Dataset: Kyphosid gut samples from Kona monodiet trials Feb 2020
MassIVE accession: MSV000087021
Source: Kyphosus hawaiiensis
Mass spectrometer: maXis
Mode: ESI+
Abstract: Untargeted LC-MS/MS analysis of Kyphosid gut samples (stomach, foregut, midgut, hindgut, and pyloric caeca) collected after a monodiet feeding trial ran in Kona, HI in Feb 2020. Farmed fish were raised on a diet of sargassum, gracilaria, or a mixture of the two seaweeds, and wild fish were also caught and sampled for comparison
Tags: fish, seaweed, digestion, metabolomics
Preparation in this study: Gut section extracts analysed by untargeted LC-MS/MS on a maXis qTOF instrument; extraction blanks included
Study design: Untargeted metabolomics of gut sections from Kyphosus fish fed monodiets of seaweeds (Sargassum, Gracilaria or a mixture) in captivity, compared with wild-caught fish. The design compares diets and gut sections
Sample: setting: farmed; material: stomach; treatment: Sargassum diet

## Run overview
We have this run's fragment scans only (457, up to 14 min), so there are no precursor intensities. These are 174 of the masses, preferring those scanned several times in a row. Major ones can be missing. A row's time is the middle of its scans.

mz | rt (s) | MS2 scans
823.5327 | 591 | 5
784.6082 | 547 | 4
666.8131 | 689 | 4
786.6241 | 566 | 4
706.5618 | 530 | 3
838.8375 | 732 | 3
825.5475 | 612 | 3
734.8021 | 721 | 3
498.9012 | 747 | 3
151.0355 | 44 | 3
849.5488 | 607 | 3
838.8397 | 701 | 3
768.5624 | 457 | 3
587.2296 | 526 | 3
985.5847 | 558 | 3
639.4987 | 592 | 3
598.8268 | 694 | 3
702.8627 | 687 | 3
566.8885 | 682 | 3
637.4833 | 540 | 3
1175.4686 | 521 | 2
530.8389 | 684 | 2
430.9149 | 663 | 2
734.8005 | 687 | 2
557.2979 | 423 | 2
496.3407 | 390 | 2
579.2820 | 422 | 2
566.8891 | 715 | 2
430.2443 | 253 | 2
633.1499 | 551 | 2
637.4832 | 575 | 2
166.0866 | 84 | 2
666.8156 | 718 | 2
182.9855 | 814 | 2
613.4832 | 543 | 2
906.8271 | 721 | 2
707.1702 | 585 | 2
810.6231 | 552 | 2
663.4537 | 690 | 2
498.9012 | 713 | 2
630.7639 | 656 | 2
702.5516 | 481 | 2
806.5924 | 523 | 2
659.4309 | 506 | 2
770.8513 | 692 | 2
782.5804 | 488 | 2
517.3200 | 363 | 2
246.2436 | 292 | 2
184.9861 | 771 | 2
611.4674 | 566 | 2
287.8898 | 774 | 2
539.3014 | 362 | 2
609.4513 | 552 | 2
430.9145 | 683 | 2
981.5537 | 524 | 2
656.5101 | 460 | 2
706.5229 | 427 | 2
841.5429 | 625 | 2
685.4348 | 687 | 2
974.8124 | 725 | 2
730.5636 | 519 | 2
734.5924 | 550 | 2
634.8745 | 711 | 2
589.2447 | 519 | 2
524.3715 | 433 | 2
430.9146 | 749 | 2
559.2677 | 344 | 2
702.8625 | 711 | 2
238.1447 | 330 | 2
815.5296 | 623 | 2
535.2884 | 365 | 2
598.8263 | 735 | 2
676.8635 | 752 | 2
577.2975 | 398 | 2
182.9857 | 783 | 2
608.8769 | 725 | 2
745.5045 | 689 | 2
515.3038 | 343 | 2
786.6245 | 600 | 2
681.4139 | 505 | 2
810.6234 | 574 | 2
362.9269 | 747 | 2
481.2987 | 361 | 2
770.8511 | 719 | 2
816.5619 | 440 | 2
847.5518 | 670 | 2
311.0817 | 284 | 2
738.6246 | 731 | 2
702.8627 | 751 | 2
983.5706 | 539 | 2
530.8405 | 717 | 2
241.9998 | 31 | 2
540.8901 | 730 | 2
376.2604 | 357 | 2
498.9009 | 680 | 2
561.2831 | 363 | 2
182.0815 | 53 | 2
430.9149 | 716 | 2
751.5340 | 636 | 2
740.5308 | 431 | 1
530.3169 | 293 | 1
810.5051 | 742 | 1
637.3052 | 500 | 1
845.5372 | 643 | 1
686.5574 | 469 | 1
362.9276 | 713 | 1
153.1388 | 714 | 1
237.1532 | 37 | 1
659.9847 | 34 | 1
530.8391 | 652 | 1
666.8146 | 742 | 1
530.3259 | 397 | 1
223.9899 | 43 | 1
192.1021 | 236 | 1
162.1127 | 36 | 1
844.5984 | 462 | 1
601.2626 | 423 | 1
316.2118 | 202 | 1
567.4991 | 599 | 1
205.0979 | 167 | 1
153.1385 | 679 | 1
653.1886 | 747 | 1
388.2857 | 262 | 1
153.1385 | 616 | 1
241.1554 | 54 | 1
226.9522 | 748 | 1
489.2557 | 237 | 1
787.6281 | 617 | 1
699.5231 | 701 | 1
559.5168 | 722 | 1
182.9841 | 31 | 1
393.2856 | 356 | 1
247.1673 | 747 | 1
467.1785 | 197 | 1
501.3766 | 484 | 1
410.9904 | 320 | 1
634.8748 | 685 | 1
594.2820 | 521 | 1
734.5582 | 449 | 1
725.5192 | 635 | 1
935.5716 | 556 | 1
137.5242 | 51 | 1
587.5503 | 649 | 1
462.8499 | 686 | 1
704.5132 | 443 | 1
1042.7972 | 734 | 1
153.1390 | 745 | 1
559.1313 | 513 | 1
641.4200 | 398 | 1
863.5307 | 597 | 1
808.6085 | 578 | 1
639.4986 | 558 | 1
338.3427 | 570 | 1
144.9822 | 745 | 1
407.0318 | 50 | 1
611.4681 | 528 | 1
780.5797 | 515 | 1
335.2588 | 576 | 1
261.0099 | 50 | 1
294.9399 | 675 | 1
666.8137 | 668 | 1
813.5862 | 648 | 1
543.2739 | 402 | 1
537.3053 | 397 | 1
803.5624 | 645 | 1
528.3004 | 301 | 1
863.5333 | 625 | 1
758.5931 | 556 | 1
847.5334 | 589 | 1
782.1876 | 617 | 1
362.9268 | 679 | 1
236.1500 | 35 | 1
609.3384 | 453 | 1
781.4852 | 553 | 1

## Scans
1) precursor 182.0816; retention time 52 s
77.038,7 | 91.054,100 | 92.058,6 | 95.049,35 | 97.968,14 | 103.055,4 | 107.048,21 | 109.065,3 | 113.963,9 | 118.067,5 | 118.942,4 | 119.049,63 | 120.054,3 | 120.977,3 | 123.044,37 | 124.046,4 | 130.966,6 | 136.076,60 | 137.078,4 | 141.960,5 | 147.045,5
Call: C9H11NO3, seen as [M+H]+. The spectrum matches Tyrosine, NC(Cc1ccc(O)cc1)C(=O)O (MSI level 2). Compound class: Organic acids and derivatives / Carboxylic acids and derivatives.
Fragment ions:
m/z 77.038 C6H5+ phenyl
m/z 91.054 C7H7+ benzyl/tropylium
m/z 95.049 C6H7O+ (piece *c1ccc(O)cc1)
m/z 107.048 C7H7O+ hydroxybenzyl
m/z 119.049 C8H7O+
m/z 123.044 C7H7O2+
m/z 136.076 C8H10NO+ tyrosine immonium

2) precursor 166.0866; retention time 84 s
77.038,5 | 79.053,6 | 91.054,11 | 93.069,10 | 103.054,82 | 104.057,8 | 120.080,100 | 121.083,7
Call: C9H11NO2, seen as [M+H]+. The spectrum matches Phenylalanine, NC(Cc1ccccc1)C(=O)O (MSI level 2). Compound class: Carboxylic acids and derivatives.
Fragment ions:
m/z 91.054 C7H7+ benzyl/tropylium
m/z 93.069 C7H9+ (piece *Cc1ccccc1)
m/z 103.054 C8H7+
m/z 120.080 C8H10N+ phenylalanine immonium

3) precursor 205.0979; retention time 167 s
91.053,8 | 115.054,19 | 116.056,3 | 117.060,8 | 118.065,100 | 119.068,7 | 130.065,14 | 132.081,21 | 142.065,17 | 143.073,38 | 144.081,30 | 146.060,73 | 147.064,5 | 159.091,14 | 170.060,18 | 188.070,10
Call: Tryptophan, C11H12N2O2, [M+H]+, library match (level 2). SMILES NC(Cc1c[nH]c2ccccc12)C(=O)O. Belongs to Organoheterocyclic compounds / Indoles and derivatives.
Fragment ions:
m/z 115.054 C9H7+
m/z 118.065 C8H8N+ (piece *c1c[nH]c2ccccc12)
m/z 130.065 C9H8N+ indolylmethyl (quinolinium)
m/z 132.081 C9H10N+ (piece *Cc1c[nH]c2ccccc12)
m/z 142.065 C10H8N+
m/z 143.073 C10H9N+•
m/z 144.081 C10H10N+
m/z 146.060 C9H8NO+
m/z 159.091 C10H11N2+ tryptophan immonium
m/z 170.060 C11H8NO+
m/z 188.070 C11H10NO2+

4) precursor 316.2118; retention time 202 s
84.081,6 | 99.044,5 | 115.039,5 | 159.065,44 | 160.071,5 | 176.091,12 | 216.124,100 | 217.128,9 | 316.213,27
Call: Tentatively COC(=O)CCC(=O)OCCN1C(C)(C)CC(O)CC1(C)C (C16H29NO5, [M+H]+).
Fragment ions:
m/z 84.081 C5H10N+
m/z 99.044 C5H7O2+
m/z 115.039 C5H7O3+
m/z 159.065 C7H11O4+
m/z 176.091 C7H14NO4+
m/z 216.124 C10H18NO4+
m/z 316.213 precursor
Candidates for C16H29NO5 [M+H]+, with the chance of each:
COC(=O)CCC(=O)OCCN1C(C)(C)CC(O)CC1(C)C (64%)
C=C(CC(=O)OC)OOCCN1C(C)(C)CC(O)CC1(C)C (6%)
COC(=O)CCC(=O)OCCN1C(C)(C)CCC(O)C1(C)C (3%)
none of these (27%)

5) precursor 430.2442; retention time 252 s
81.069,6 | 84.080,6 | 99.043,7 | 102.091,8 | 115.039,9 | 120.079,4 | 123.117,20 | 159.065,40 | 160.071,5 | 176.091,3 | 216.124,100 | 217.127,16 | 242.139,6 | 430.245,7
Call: [M+H]+ of C21H35NO8, probably COC(=O)CCC(=O)OCCN1C(C)(C)CC(OC(=O)CCC(=O)OC)CC1(C)C. Likely class: Carboxylic acids and derivatives.
Fragment ions:
m/z 84.080 C5H10N+ tetrahydropyridinium (piperidine type)
m/z 102.091 C5H12NO+
m/z 115.039 C5H7O3+ (piece *C(=O)CCC(=O)OC)
m/z 123.117 C9H15+
m/z 159.065 C7H11O4+ (piece *CCOC(=O)CCC(=O)OC)
m/z 216.124 C10H18NO4+
m/z 242.139 C12H20NO4+
m/z 430.245 precursor
Candidates for C21H35NO8 [M+H]+, with the chance of each:
COC(=O)CCC(=O)OCCN1C(C)(C)CC(OC(=O)CCC(=O)OC)CC1(C)C (78%)
none of these (22%)

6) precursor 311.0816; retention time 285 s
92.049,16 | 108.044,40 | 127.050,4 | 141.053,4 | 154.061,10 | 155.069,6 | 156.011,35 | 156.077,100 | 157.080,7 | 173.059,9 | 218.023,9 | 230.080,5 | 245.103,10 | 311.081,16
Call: [M+H]+ of C12H14N4O4S, probably Sulfadimethoxine, COc1cc(NS(=O)(=O)c2ccc(N)cc2)nc(OC)n1. Likely class: Benzene and substituted derivatives.
Fragment ions:
m/z 92.049 C6H6N+ (piece *c1ccc(N)cc1)
m/z 108.044 C6H6NO+
m/z 154.061 C6H8N3O2+ (piece *Nc1cc(OC)nc(OC)n1)
m/z 156.011 C6H6NO2S+ (piece *S(=O)(=O)c1ccc(N)cc1)
m/z 156.077 C6H10N3O2+ (piece *Nc1cc(OC)nc(OC)n1)
m/z 218.023 C6H8N3O4S+ (piece *S(=O)(=O)Nc1cc(OC)nc(OC)n1)
m/z 245.103 C12H13N4O2+
m/z 311.081 precursor
Candidates for C12H14N4O4S [M+H]+, with the chance of each:
Sulfadimethoxine, COc1cc(NS(=O)(=O)c2ccc(N)cc2)nc(OC)n1 (79%)
sulphamoprine, COc1cc(OC)nc(NS(=O)(=O)c2ccc(N)cc2)n1 (9%)
Sulfadoxine, COc1ncnc(NS(=O)(=O)c2ccc(N)cc2)c1OC (5%)
none of these (7%)

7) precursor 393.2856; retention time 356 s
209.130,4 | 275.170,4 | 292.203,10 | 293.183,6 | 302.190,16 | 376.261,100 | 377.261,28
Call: Tentatively CC(C)(C)C(=O)Nc1cc(NC(=O)C(C)(C)C)cc(NC(=O)C(C)(C)C)c1 (C21H33N3O3, [M+NH4]+). Likely class: Benzene and substituted derivatives.
Fragment ions:
m/z 292.203 C16H26N3O2+
m/z 376.261 C21H34N3O3+
Candidates for C21H33N3O3 [M+NH4]+, with the chance of each:
CC(C)(C)C(=O)Nc1cc(NC(=O)C(C)(C)C)cc(NC(=O)C(C)(C)C)c1 (67%)
N-[3,5-bis(2-methylbutanoylamino)phenyl]-2-methylbutanamide, CCC(C)C(=O)Nc1cc(NC(=O)C(C)CC)cc(NC(=O)C(C)CC)c1 (5%)
none of these (28%)

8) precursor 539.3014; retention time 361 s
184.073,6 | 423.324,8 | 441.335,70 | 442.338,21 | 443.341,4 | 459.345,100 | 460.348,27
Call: Likely formula C27H48O7S ([M+Na]+, ion C27H48NaO7S+). Likely class: Steroids and steroid derivatives.
Fragment ions:
m/z 441.335 C27H46NaO3+
m/z 459.345 C27H48NaO4+

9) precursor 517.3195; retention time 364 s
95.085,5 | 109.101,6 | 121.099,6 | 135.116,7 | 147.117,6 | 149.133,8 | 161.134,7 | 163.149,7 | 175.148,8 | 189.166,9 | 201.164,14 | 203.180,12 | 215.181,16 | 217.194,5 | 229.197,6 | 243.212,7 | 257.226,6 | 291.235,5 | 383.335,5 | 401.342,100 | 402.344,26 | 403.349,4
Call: Appears at about the same time as scan 8, and together they fit one molecule, C27H48O7S, as [M+Na]+ there and [M+H]+ here. So this ion is probably C27H49O7S+.

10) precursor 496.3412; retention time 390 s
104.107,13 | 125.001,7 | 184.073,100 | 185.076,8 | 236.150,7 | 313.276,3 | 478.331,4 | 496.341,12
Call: [M+H]+ of LPC 16:0, C24H50NO7P (rule-based lipid annotation). Branching and the place of the chain on the backbone are not determined.
Fragment ions:
m/z 104.107 C5H14NO+
m/z 125.001 C2H6O4P+
m/z 184.073 C5H15NO4P+
m/z 496.341 precursor

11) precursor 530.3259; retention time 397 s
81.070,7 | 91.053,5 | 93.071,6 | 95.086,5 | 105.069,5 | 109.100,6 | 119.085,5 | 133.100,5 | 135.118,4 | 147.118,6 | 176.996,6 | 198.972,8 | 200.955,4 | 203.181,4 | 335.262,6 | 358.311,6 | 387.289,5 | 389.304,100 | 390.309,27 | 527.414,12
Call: Lipid: LPE 22:4 (C27H48NO7P, [M+H]+). The chain is known only by its carbons and double bonds.
Fragment ions:
m/z 81.070 C6H9+
m/z 91.053 C7H7+
m/z 93.071 C7H9+
m/z 95.086 C7H11+
m/z 109.100 C8H13+
m/z 119.085 C9H11+
m/z 133.100 C10H13+
m/z 135.118 C10H15+
m/z 147.118 C11H15+
m/z 176.996 C5H6O5P+
m/z 358.311 C24H40NO+
m/z 387.289 C25H39O3+
m/z 389.304 C25H41O3+

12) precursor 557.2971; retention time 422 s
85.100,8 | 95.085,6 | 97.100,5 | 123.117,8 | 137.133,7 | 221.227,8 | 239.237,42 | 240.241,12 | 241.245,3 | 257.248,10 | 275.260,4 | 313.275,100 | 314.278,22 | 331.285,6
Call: Tentatively the lipid SQMG 16:0 (C25H48O11S, [M+H]+).
Fragment ions:
m/z 85.100 C6H13+
m/z 95.085 C7H11+
m/z 97.100 C7H13+
m/z 123.117 C9H15+
m/z 137.133 C10H17+
m/z 221.227 C16H29+
m/z 239.237 C16H31O+
m/z 257.248 C16H33O2+
m/z 313.275 C19H37O3+
m/z 331.285 C19H39O4+

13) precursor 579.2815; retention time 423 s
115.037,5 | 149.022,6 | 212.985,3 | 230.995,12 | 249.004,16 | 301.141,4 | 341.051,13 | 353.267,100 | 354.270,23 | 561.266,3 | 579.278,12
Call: Comes out with scan 12, and the two masses fit one molecule, C25H48O11S, as [M+H]+ there and [M+Na]+ here. Likely the lipid SQMG 16:0 (C25H48O11S, [M+Na]+).
Fragment ions:
m/z 115.037 C3H8NaO3+
m/z 341.051 C9H18NaO10S+
m/z 579.278 precursor

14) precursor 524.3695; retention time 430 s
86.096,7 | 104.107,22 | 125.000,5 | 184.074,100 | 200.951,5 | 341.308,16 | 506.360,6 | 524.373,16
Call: lysophosphatidylcholine; LPC 18:0; C26H54NO7P; [M+H]+. The spectrum gives chain length, not branching or attachment site.
Fragment ions:
m/z 86.096 C5H12N+
m/z 104.107 C5H14NO+
m/z 125.000 C2H6O4P+
m/z 184.074 C5H15NO4P+
m/z 341.308 C24H39N+•
m/z 506.360 C26H53NO6P+
m/z 524.373 precursor

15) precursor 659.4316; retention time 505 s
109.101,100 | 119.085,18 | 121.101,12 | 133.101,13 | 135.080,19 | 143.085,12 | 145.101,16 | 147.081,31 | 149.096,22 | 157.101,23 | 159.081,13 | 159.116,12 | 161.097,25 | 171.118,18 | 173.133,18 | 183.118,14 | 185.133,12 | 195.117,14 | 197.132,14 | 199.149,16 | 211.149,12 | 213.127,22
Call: [M+H]+ of Fucoxanthin (C42H58O6); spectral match. C(=CC(C)=CC=CC=C(C)C=CC=C(C)C=C=C1C(C)(C)CC(OC(C)=O)CC1(C)O)C=C(C)C(=O)CC12OC1(C)CC(O)CC2(C)C Stereochemistry is not determined. Belongs to Lipids and lipid-like molecules / Prenol lipids.
Fragment ions:
m/z 109.101 C8H13+
m/z 119.085 C9H11+
m/z 121.101 C9H13+
m/z 133.101 C10H13+
m/z 135.080 C9H11O+
m/z 143.085 C11H11+
m/z 145.101 C11H13+
m/z 147.081 C10H11O+
m/z 149.096 C10H13O+
m/z 157.101 C12H13+
m/z 159.081 C11H11O+
m/z 159.116 C12H15+
m/z 161.097 C11H13O+
m/z 171.118 C13H15+
m/z 173.133 C13H17+
m/z 185.133 C14H17+
m/z 195.117 C15H15+
m/z 197.132 C15H17+
m/z 199.149 C15H19+
m/z 211.149 C16H19+
m/z 213.127 C15H17O+

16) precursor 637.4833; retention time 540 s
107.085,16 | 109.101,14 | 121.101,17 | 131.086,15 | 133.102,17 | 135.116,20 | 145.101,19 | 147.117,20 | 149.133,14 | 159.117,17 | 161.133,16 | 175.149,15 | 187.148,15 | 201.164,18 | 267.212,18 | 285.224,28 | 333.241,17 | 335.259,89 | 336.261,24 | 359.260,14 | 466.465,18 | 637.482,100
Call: Likely formula C41H64O5 ([M+H]+, ion C41H65O5+). Likely class: Glycerolipids.
Fragment ions:
m/z 107.085 C8H11+
m/z 109.101 C8H13+
m/z 121.101 C9H13+
m/z 131.086 C10H11+
m/z 133.102 C10H13+
m/z 135.116 C10H15+
m/z 145.101 C11H13+
m/z 147.117 C11H15+
m/z 149.133 C11H17+
m/z 159.117 C12H15+
m/z 161.133 C12H17+
m/z 175.149 C13H19+
m/z 187.148 C14H19+
m/z 201.164 C15H21+
m/z 267.212 C20H27+
m/z 333.241 C21H33O3+
m/z 335.259 C21H35O3+
m/z 359.260 C23H35O3+
m/z 637.482 precursor

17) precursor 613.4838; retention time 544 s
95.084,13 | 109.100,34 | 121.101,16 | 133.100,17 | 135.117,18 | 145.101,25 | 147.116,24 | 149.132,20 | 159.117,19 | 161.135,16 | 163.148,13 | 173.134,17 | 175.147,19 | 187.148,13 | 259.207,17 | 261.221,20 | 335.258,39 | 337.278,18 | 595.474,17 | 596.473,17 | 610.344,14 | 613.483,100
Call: Likely formula C39H64O5 ([M+H]+, ion C39H65O5+). Likely class: Glycerolipids.
Fragment ions:
m/z 121.101 C9H13+
m/z 135.117 C10H15+
m/z 145.101 C11H13+
m/z 149.132 C11H17+
m/z 159.117 C12H15+
m/z 163.148 C12H19+
m/z 175.147 C13H19+
m/z 187.148 C14H19+
m/z 259.207 C18H27O+
m/z 261.221 C18H29O+
m/z 335.258 C21H35O3+
m/z 595.474 C39H63O4+
m/z 613.483 precursor

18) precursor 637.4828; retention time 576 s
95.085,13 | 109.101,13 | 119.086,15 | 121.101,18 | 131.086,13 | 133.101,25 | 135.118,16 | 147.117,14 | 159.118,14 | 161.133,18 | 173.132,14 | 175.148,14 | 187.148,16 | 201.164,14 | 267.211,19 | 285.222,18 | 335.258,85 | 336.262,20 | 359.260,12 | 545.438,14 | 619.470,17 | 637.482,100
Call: Likely formula C41H64O5 ([M+H]+, ion C41H65O5+). Likely class: Glycerolipids.
Fragment ions:
m/z 95.085 C7H11+
m/z 109.101 C8H13+
m/z 119.086 C9H11+
m/z 121.101 C9H13+
m/z 131.086 C10H11+
m/z 133.101 C10H13+
m/z 135.118 C10H15+
m/z 147.117 C11H15+
m/z 159.118 C12H15+
m/z 161.133 C12H17+
m/z 173.132 C13H17+
m/z 175.148 C13H19+
m/z 187.148 C14H19+
m/z 201.164 C15H21+
m/z 267.211 C20H27+
m/z 285.222 C20H29O+
m/z 335.258 C21H35O3+
m/z 359.260 C23H35O3+
m/z 545.438 C38H57O2+
m/z 619.470 C41H63O4+
m/z 637.482 precursor

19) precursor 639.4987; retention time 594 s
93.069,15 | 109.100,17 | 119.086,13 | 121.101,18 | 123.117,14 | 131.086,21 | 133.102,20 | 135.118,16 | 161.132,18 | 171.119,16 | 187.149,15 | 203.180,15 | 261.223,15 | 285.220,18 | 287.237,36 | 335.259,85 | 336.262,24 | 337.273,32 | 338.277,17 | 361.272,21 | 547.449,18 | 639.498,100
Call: Likely formula C41H66O5 ([M+H]+, ion C41H67O5+). Likely class: Glycerolipids.
Fragment ions:
m/z 93.069 C7H9+
m/z 109.100 C8H13+
m/z 119.086 C9H11+
m/z 121.101 C9H13+
m/z 123.117 C9H15+
m/z 131.086 C10H11+
m/z 133.102 C10H13+
m/z 161.132 C12H17+
m/z 187.149 C14H19+
m/z 203.180 C15H23+
m/z 261.223 C18H29O+
m/z 285.220 C20H29O+
m/z 287.237 C20H31O+
m/z 335.259 C21H35O3+
m/z 337.273 C21H37O3+
m/z 361.272 C23H37O3+
m/z 547.449 C38H59O2+
m/z 639.498 precursor

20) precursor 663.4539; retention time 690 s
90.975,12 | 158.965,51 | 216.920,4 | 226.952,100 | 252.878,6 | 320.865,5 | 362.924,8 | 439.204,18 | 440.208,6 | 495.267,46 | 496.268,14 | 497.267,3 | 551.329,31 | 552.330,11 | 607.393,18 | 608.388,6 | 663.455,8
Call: Tentatively Tris(2,4-di-tert-butylphenyl)phosphate, CC(C)(C)c1ccc(OP(=O)(Oc2ccc(C(C)(C)C)cc2C(C)(C)C)Oc2ccc(C(C)(C)C)cc2C(C)(C)C)c(C(C)(C)C)c1 (C42H63O4P, [M+H]+). Much of the strong signal is not assigned to this ion.

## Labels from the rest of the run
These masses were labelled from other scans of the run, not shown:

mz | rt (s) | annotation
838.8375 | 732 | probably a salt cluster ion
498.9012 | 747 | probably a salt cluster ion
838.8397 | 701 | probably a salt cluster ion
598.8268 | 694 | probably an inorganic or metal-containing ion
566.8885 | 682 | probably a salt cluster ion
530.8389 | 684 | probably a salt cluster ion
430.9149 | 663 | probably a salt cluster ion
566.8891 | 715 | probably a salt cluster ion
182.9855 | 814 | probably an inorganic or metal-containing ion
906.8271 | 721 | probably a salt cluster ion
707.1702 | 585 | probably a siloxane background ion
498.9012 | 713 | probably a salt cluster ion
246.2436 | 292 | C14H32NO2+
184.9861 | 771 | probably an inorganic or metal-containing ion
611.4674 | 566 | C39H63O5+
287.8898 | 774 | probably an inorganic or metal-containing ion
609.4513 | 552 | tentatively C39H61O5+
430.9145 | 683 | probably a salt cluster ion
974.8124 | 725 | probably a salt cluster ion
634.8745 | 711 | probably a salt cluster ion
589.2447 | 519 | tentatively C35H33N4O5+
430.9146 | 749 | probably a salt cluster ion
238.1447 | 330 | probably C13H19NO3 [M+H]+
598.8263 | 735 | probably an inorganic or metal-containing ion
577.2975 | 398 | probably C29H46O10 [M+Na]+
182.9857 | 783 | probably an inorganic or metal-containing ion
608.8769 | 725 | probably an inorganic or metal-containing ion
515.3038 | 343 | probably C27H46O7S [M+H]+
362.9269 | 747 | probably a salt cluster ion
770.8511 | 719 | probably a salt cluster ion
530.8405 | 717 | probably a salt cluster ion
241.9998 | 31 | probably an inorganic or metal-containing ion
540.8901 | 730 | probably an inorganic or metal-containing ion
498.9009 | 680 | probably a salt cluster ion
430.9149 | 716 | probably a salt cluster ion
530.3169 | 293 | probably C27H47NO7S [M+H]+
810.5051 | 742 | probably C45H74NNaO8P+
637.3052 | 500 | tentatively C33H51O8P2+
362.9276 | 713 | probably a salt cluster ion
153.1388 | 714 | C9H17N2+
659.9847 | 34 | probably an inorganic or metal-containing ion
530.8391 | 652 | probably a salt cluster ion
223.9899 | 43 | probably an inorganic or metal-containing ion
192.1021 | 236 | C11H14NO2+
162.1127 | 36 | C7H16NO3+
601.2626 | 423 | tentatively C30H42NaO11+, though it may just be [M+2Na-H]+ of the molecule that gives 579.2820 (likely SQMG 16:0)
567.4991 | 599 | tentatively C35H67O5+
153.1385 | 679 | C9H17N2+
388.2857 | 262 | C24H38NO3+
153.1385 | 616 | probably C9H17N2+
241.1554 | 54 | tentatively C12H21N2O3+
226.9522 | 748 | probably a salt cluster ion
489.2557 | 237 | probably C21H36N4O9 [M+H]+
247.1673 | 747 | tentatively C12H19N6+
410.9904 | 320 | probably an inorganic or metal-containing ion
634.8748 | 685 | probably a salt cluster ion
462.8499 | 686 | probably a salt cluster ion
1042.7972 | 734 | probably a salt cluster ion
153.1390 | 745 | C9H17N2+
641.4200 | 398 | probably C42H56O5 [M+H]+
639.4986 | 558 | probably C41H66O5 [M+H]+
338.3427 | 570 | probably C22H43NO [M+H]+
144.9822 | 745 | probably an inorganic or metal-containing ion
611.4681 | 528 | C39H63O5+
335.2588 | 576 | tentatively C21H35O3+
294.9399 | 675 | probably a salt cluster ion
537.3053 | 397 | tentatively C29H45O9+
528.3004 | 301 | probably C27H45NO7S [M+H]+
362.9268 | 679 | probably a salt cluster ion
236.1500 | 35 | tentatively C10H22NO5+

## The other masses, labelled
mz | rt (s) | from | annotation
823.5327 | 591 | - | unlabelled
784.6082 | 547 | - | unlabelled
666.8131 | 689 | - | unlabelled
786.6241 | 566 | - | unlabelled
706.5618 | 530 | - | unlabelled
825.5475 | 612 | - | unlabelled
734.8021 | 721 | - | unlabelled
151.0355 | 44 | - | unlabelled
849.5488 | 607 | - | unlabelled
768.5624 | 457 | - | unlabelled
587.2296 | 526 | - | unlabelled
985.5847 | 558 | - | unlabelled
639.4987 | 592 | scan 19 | probably C41H66O5 [M+H]+
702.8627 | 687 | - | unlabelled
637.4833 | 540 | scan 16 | probably C41H64O5 [M+H]+
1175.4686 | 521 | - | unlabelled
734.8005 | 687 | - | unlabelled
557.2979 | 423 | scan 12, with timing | probably [M+H]+ of the molecule that gives 579.2820 (likely SQMG 16:0)
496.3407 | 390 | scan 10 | LPC 16:0, C24H50NO7P [M+H]+
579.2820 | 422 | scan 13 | likely SQMG 16:0, C25H48O11S [M+Na]+
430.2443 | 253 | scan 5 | likely COC(=O)CCC(=O)OCCN1C(C)(C)CC(OC(=O)CCC(=O)OC)CC1(C)C, C21H35NO8 [M+H]+, usually a lab contaminant
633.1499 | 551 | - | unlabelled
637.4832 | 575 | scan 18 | probably C41H64O5 [M+H]+
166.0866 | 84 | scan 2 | putatively Phenylalanine, C9H11NO2 [M+H]+
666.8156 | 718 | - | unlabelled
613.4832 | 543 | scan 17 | probably C39H64O5 [M+H]+
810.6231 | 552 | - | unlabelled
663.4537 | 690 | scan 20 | tentatively Tris(2,4-di-tert-butylphenyl)phosphate, C42H63O4P [M+H]+ (the spectrum may be mixed), usually a lab contaminant
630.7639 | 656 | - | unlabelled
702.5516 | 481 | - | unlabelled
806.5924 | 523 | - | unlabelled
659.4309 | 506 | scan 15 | putatively Fucoxanthin, C42H58O6 [M+H]+
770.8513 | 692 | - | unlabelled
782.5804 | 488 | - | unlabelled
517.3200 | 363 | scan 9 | probably C27H48O7S [M+H]+
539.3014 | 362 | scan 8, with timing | probably [M+Na]+ of the molecule that gives 517.3200 (C27H48O7S)
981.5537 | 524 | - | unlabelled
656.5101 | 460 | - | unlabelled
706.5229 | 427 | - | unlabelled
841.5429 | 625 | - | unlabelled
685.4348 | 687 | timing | probably [M+Na]+ of the molecule that gives 663.4537 (tentatively Tris(2,4-di-tert-butylphenyl)phosphate), usually a lab contaminant
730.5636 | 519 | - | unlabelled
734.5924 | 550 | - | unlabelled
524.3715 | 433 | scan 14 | LPC 18:0, C26H54NO7P [M+H]+
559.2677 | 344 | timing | probably [M+2Na-H]+ of the molecule that gives 515.3038 (C27H46O7S)
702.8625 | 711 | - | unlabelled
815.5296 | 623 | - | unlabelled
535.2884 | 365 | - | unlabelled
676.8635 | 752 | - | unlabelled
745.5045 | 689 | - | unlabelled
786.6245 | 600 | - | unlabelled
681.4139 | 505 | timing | probably [M+Na]+ of the molecule that gives 659.4309 (putatively Fucoxanthin)
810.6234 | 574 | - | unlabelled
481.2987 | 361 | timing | probably [M+H-2H2O]+ of the molecule that gives 517.3200 (C27H48O7S)
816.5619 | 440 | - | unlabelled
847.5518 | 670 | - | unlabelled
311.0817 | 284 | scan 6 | likely Sulfadimethoxine, C12H14N4O4S [M+H]+, often an added standard
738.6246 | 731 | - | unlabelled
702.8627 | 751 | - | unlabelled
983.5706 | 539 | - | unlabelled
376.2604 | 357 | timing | probably [M+H]+ of the molecule that gives 393.2856 (C21H33N3O3), usually a lab contaminant
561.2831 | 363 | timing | probably [M+2Na-H]+ of the molecule that gives 517.3200 (C27H48O7S)
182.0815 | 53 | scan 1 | putatively Tyrosine, C9H11NO3 [M+H]+
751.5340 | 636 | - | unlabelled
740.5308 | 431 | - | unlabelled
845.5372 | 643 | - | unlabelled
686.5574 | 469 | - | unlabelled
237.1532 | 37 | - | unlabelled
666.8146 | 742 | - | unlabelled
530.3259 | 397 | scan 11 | LPE 22:4, C27H48NO7P [M+H]+
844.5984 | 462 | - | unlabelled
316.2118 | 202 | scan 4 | tentatively COC(=O)CCC(=O)OCCN1C(C)(C)CC(O)CC1(C)C, C16H29NO5 [M+H]+, usually a lab contaminant
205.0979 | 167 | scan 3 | putatively Tryptophan, C11H12N2O2 [M+H]+
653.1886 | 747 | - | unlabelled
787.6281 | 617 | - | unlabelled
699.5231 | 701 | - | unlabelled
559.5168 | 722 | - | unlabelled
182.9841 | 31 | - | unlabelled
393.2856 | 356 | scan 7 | tentatively CC(C)(C)C(=O)Nc1cc(NC(=O)C(C)(C)C)cc(NC(=O)C(C)(C)C)c1, C21H33N3O3 [M+NH4]+, usually a lab contaminant
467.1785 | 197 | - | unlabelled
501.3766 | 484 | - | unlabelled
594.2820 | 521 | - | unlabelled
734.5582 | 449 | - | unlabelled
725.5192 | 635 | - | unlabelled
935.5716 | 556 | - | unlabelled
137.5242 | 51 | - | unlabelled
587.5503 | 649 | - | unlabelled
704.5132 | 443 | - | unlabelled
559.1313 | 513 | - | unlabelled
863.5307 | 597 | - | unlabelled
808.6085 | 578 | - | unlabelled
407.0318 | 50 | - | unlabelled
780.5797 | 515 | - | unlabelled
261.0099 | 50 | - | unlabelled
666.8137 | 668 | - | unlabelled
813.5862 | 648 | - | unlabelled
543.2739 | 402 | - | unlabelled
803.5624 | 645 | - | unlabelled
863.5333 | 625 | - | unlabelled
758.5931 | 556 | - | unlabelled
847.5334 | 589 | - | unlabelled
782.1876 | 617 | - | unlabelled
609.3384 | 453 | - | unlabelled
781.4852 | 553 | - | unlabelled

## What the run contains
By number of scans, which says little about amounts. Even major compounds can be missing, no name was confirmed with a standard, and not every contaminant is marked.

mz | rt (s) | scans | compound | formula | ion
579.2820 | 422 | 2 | likely SQMG 16:0 | C25H48O11S | [M+Na]+
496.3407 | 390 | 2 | LPC 16:0 | C24H50NO7P | [M+H]+
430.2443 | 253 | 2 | likely COC(=O)CCC(=O)OCCN1C(C)(C)CC(OC(=O)CCC(=O)OC)CC1(C)C, usually a lab contaminant | C21H35NO8 | [M+H]+
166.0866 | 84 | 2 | putatively Phenylalanine | C9H11NO2 | [M+H]+
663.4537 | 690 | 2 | tentatively Tris(2,4-di-tert-butylphenyl)phosphate (the spectrum may be mixed), usually a lab contaminant | C42H63O4P | [M+H]+
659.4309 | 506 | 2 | putatively Fucoxanthin | C42H58O6 | [M+H]+
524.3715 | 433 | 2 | LPC 18:0 | C26H54NO7P | [M+H]+
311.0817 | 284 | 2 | likely Sulfadimethoxine, often an added standard | C12H14N4O4S | [M+H]+
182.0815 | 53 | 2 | putatively Tyrosine | C9H11NO3 | [M+H]+
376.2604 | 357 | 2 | tentatively CC(C)(C)C(=O)Nc1cc(NC(=O)C(C)(C)C)cc(NC(=O)C(C)(C)C)c1, usually a lab contaminant | C21H33N3O3 | probably [M+H]+
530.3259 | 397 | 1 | LPE 22:4 | C27H48NO7P | [M+H]+
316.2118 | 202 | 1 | tentatively COC(=O)CCC(=O)OCCN1C(C)(C)CC(O)CC1(C)C, usually a lab contaminant | C16H29NO5 | [M+H]+
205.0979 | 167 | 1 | putatively Tryptophan | C11H12N2O2 | [M+H]+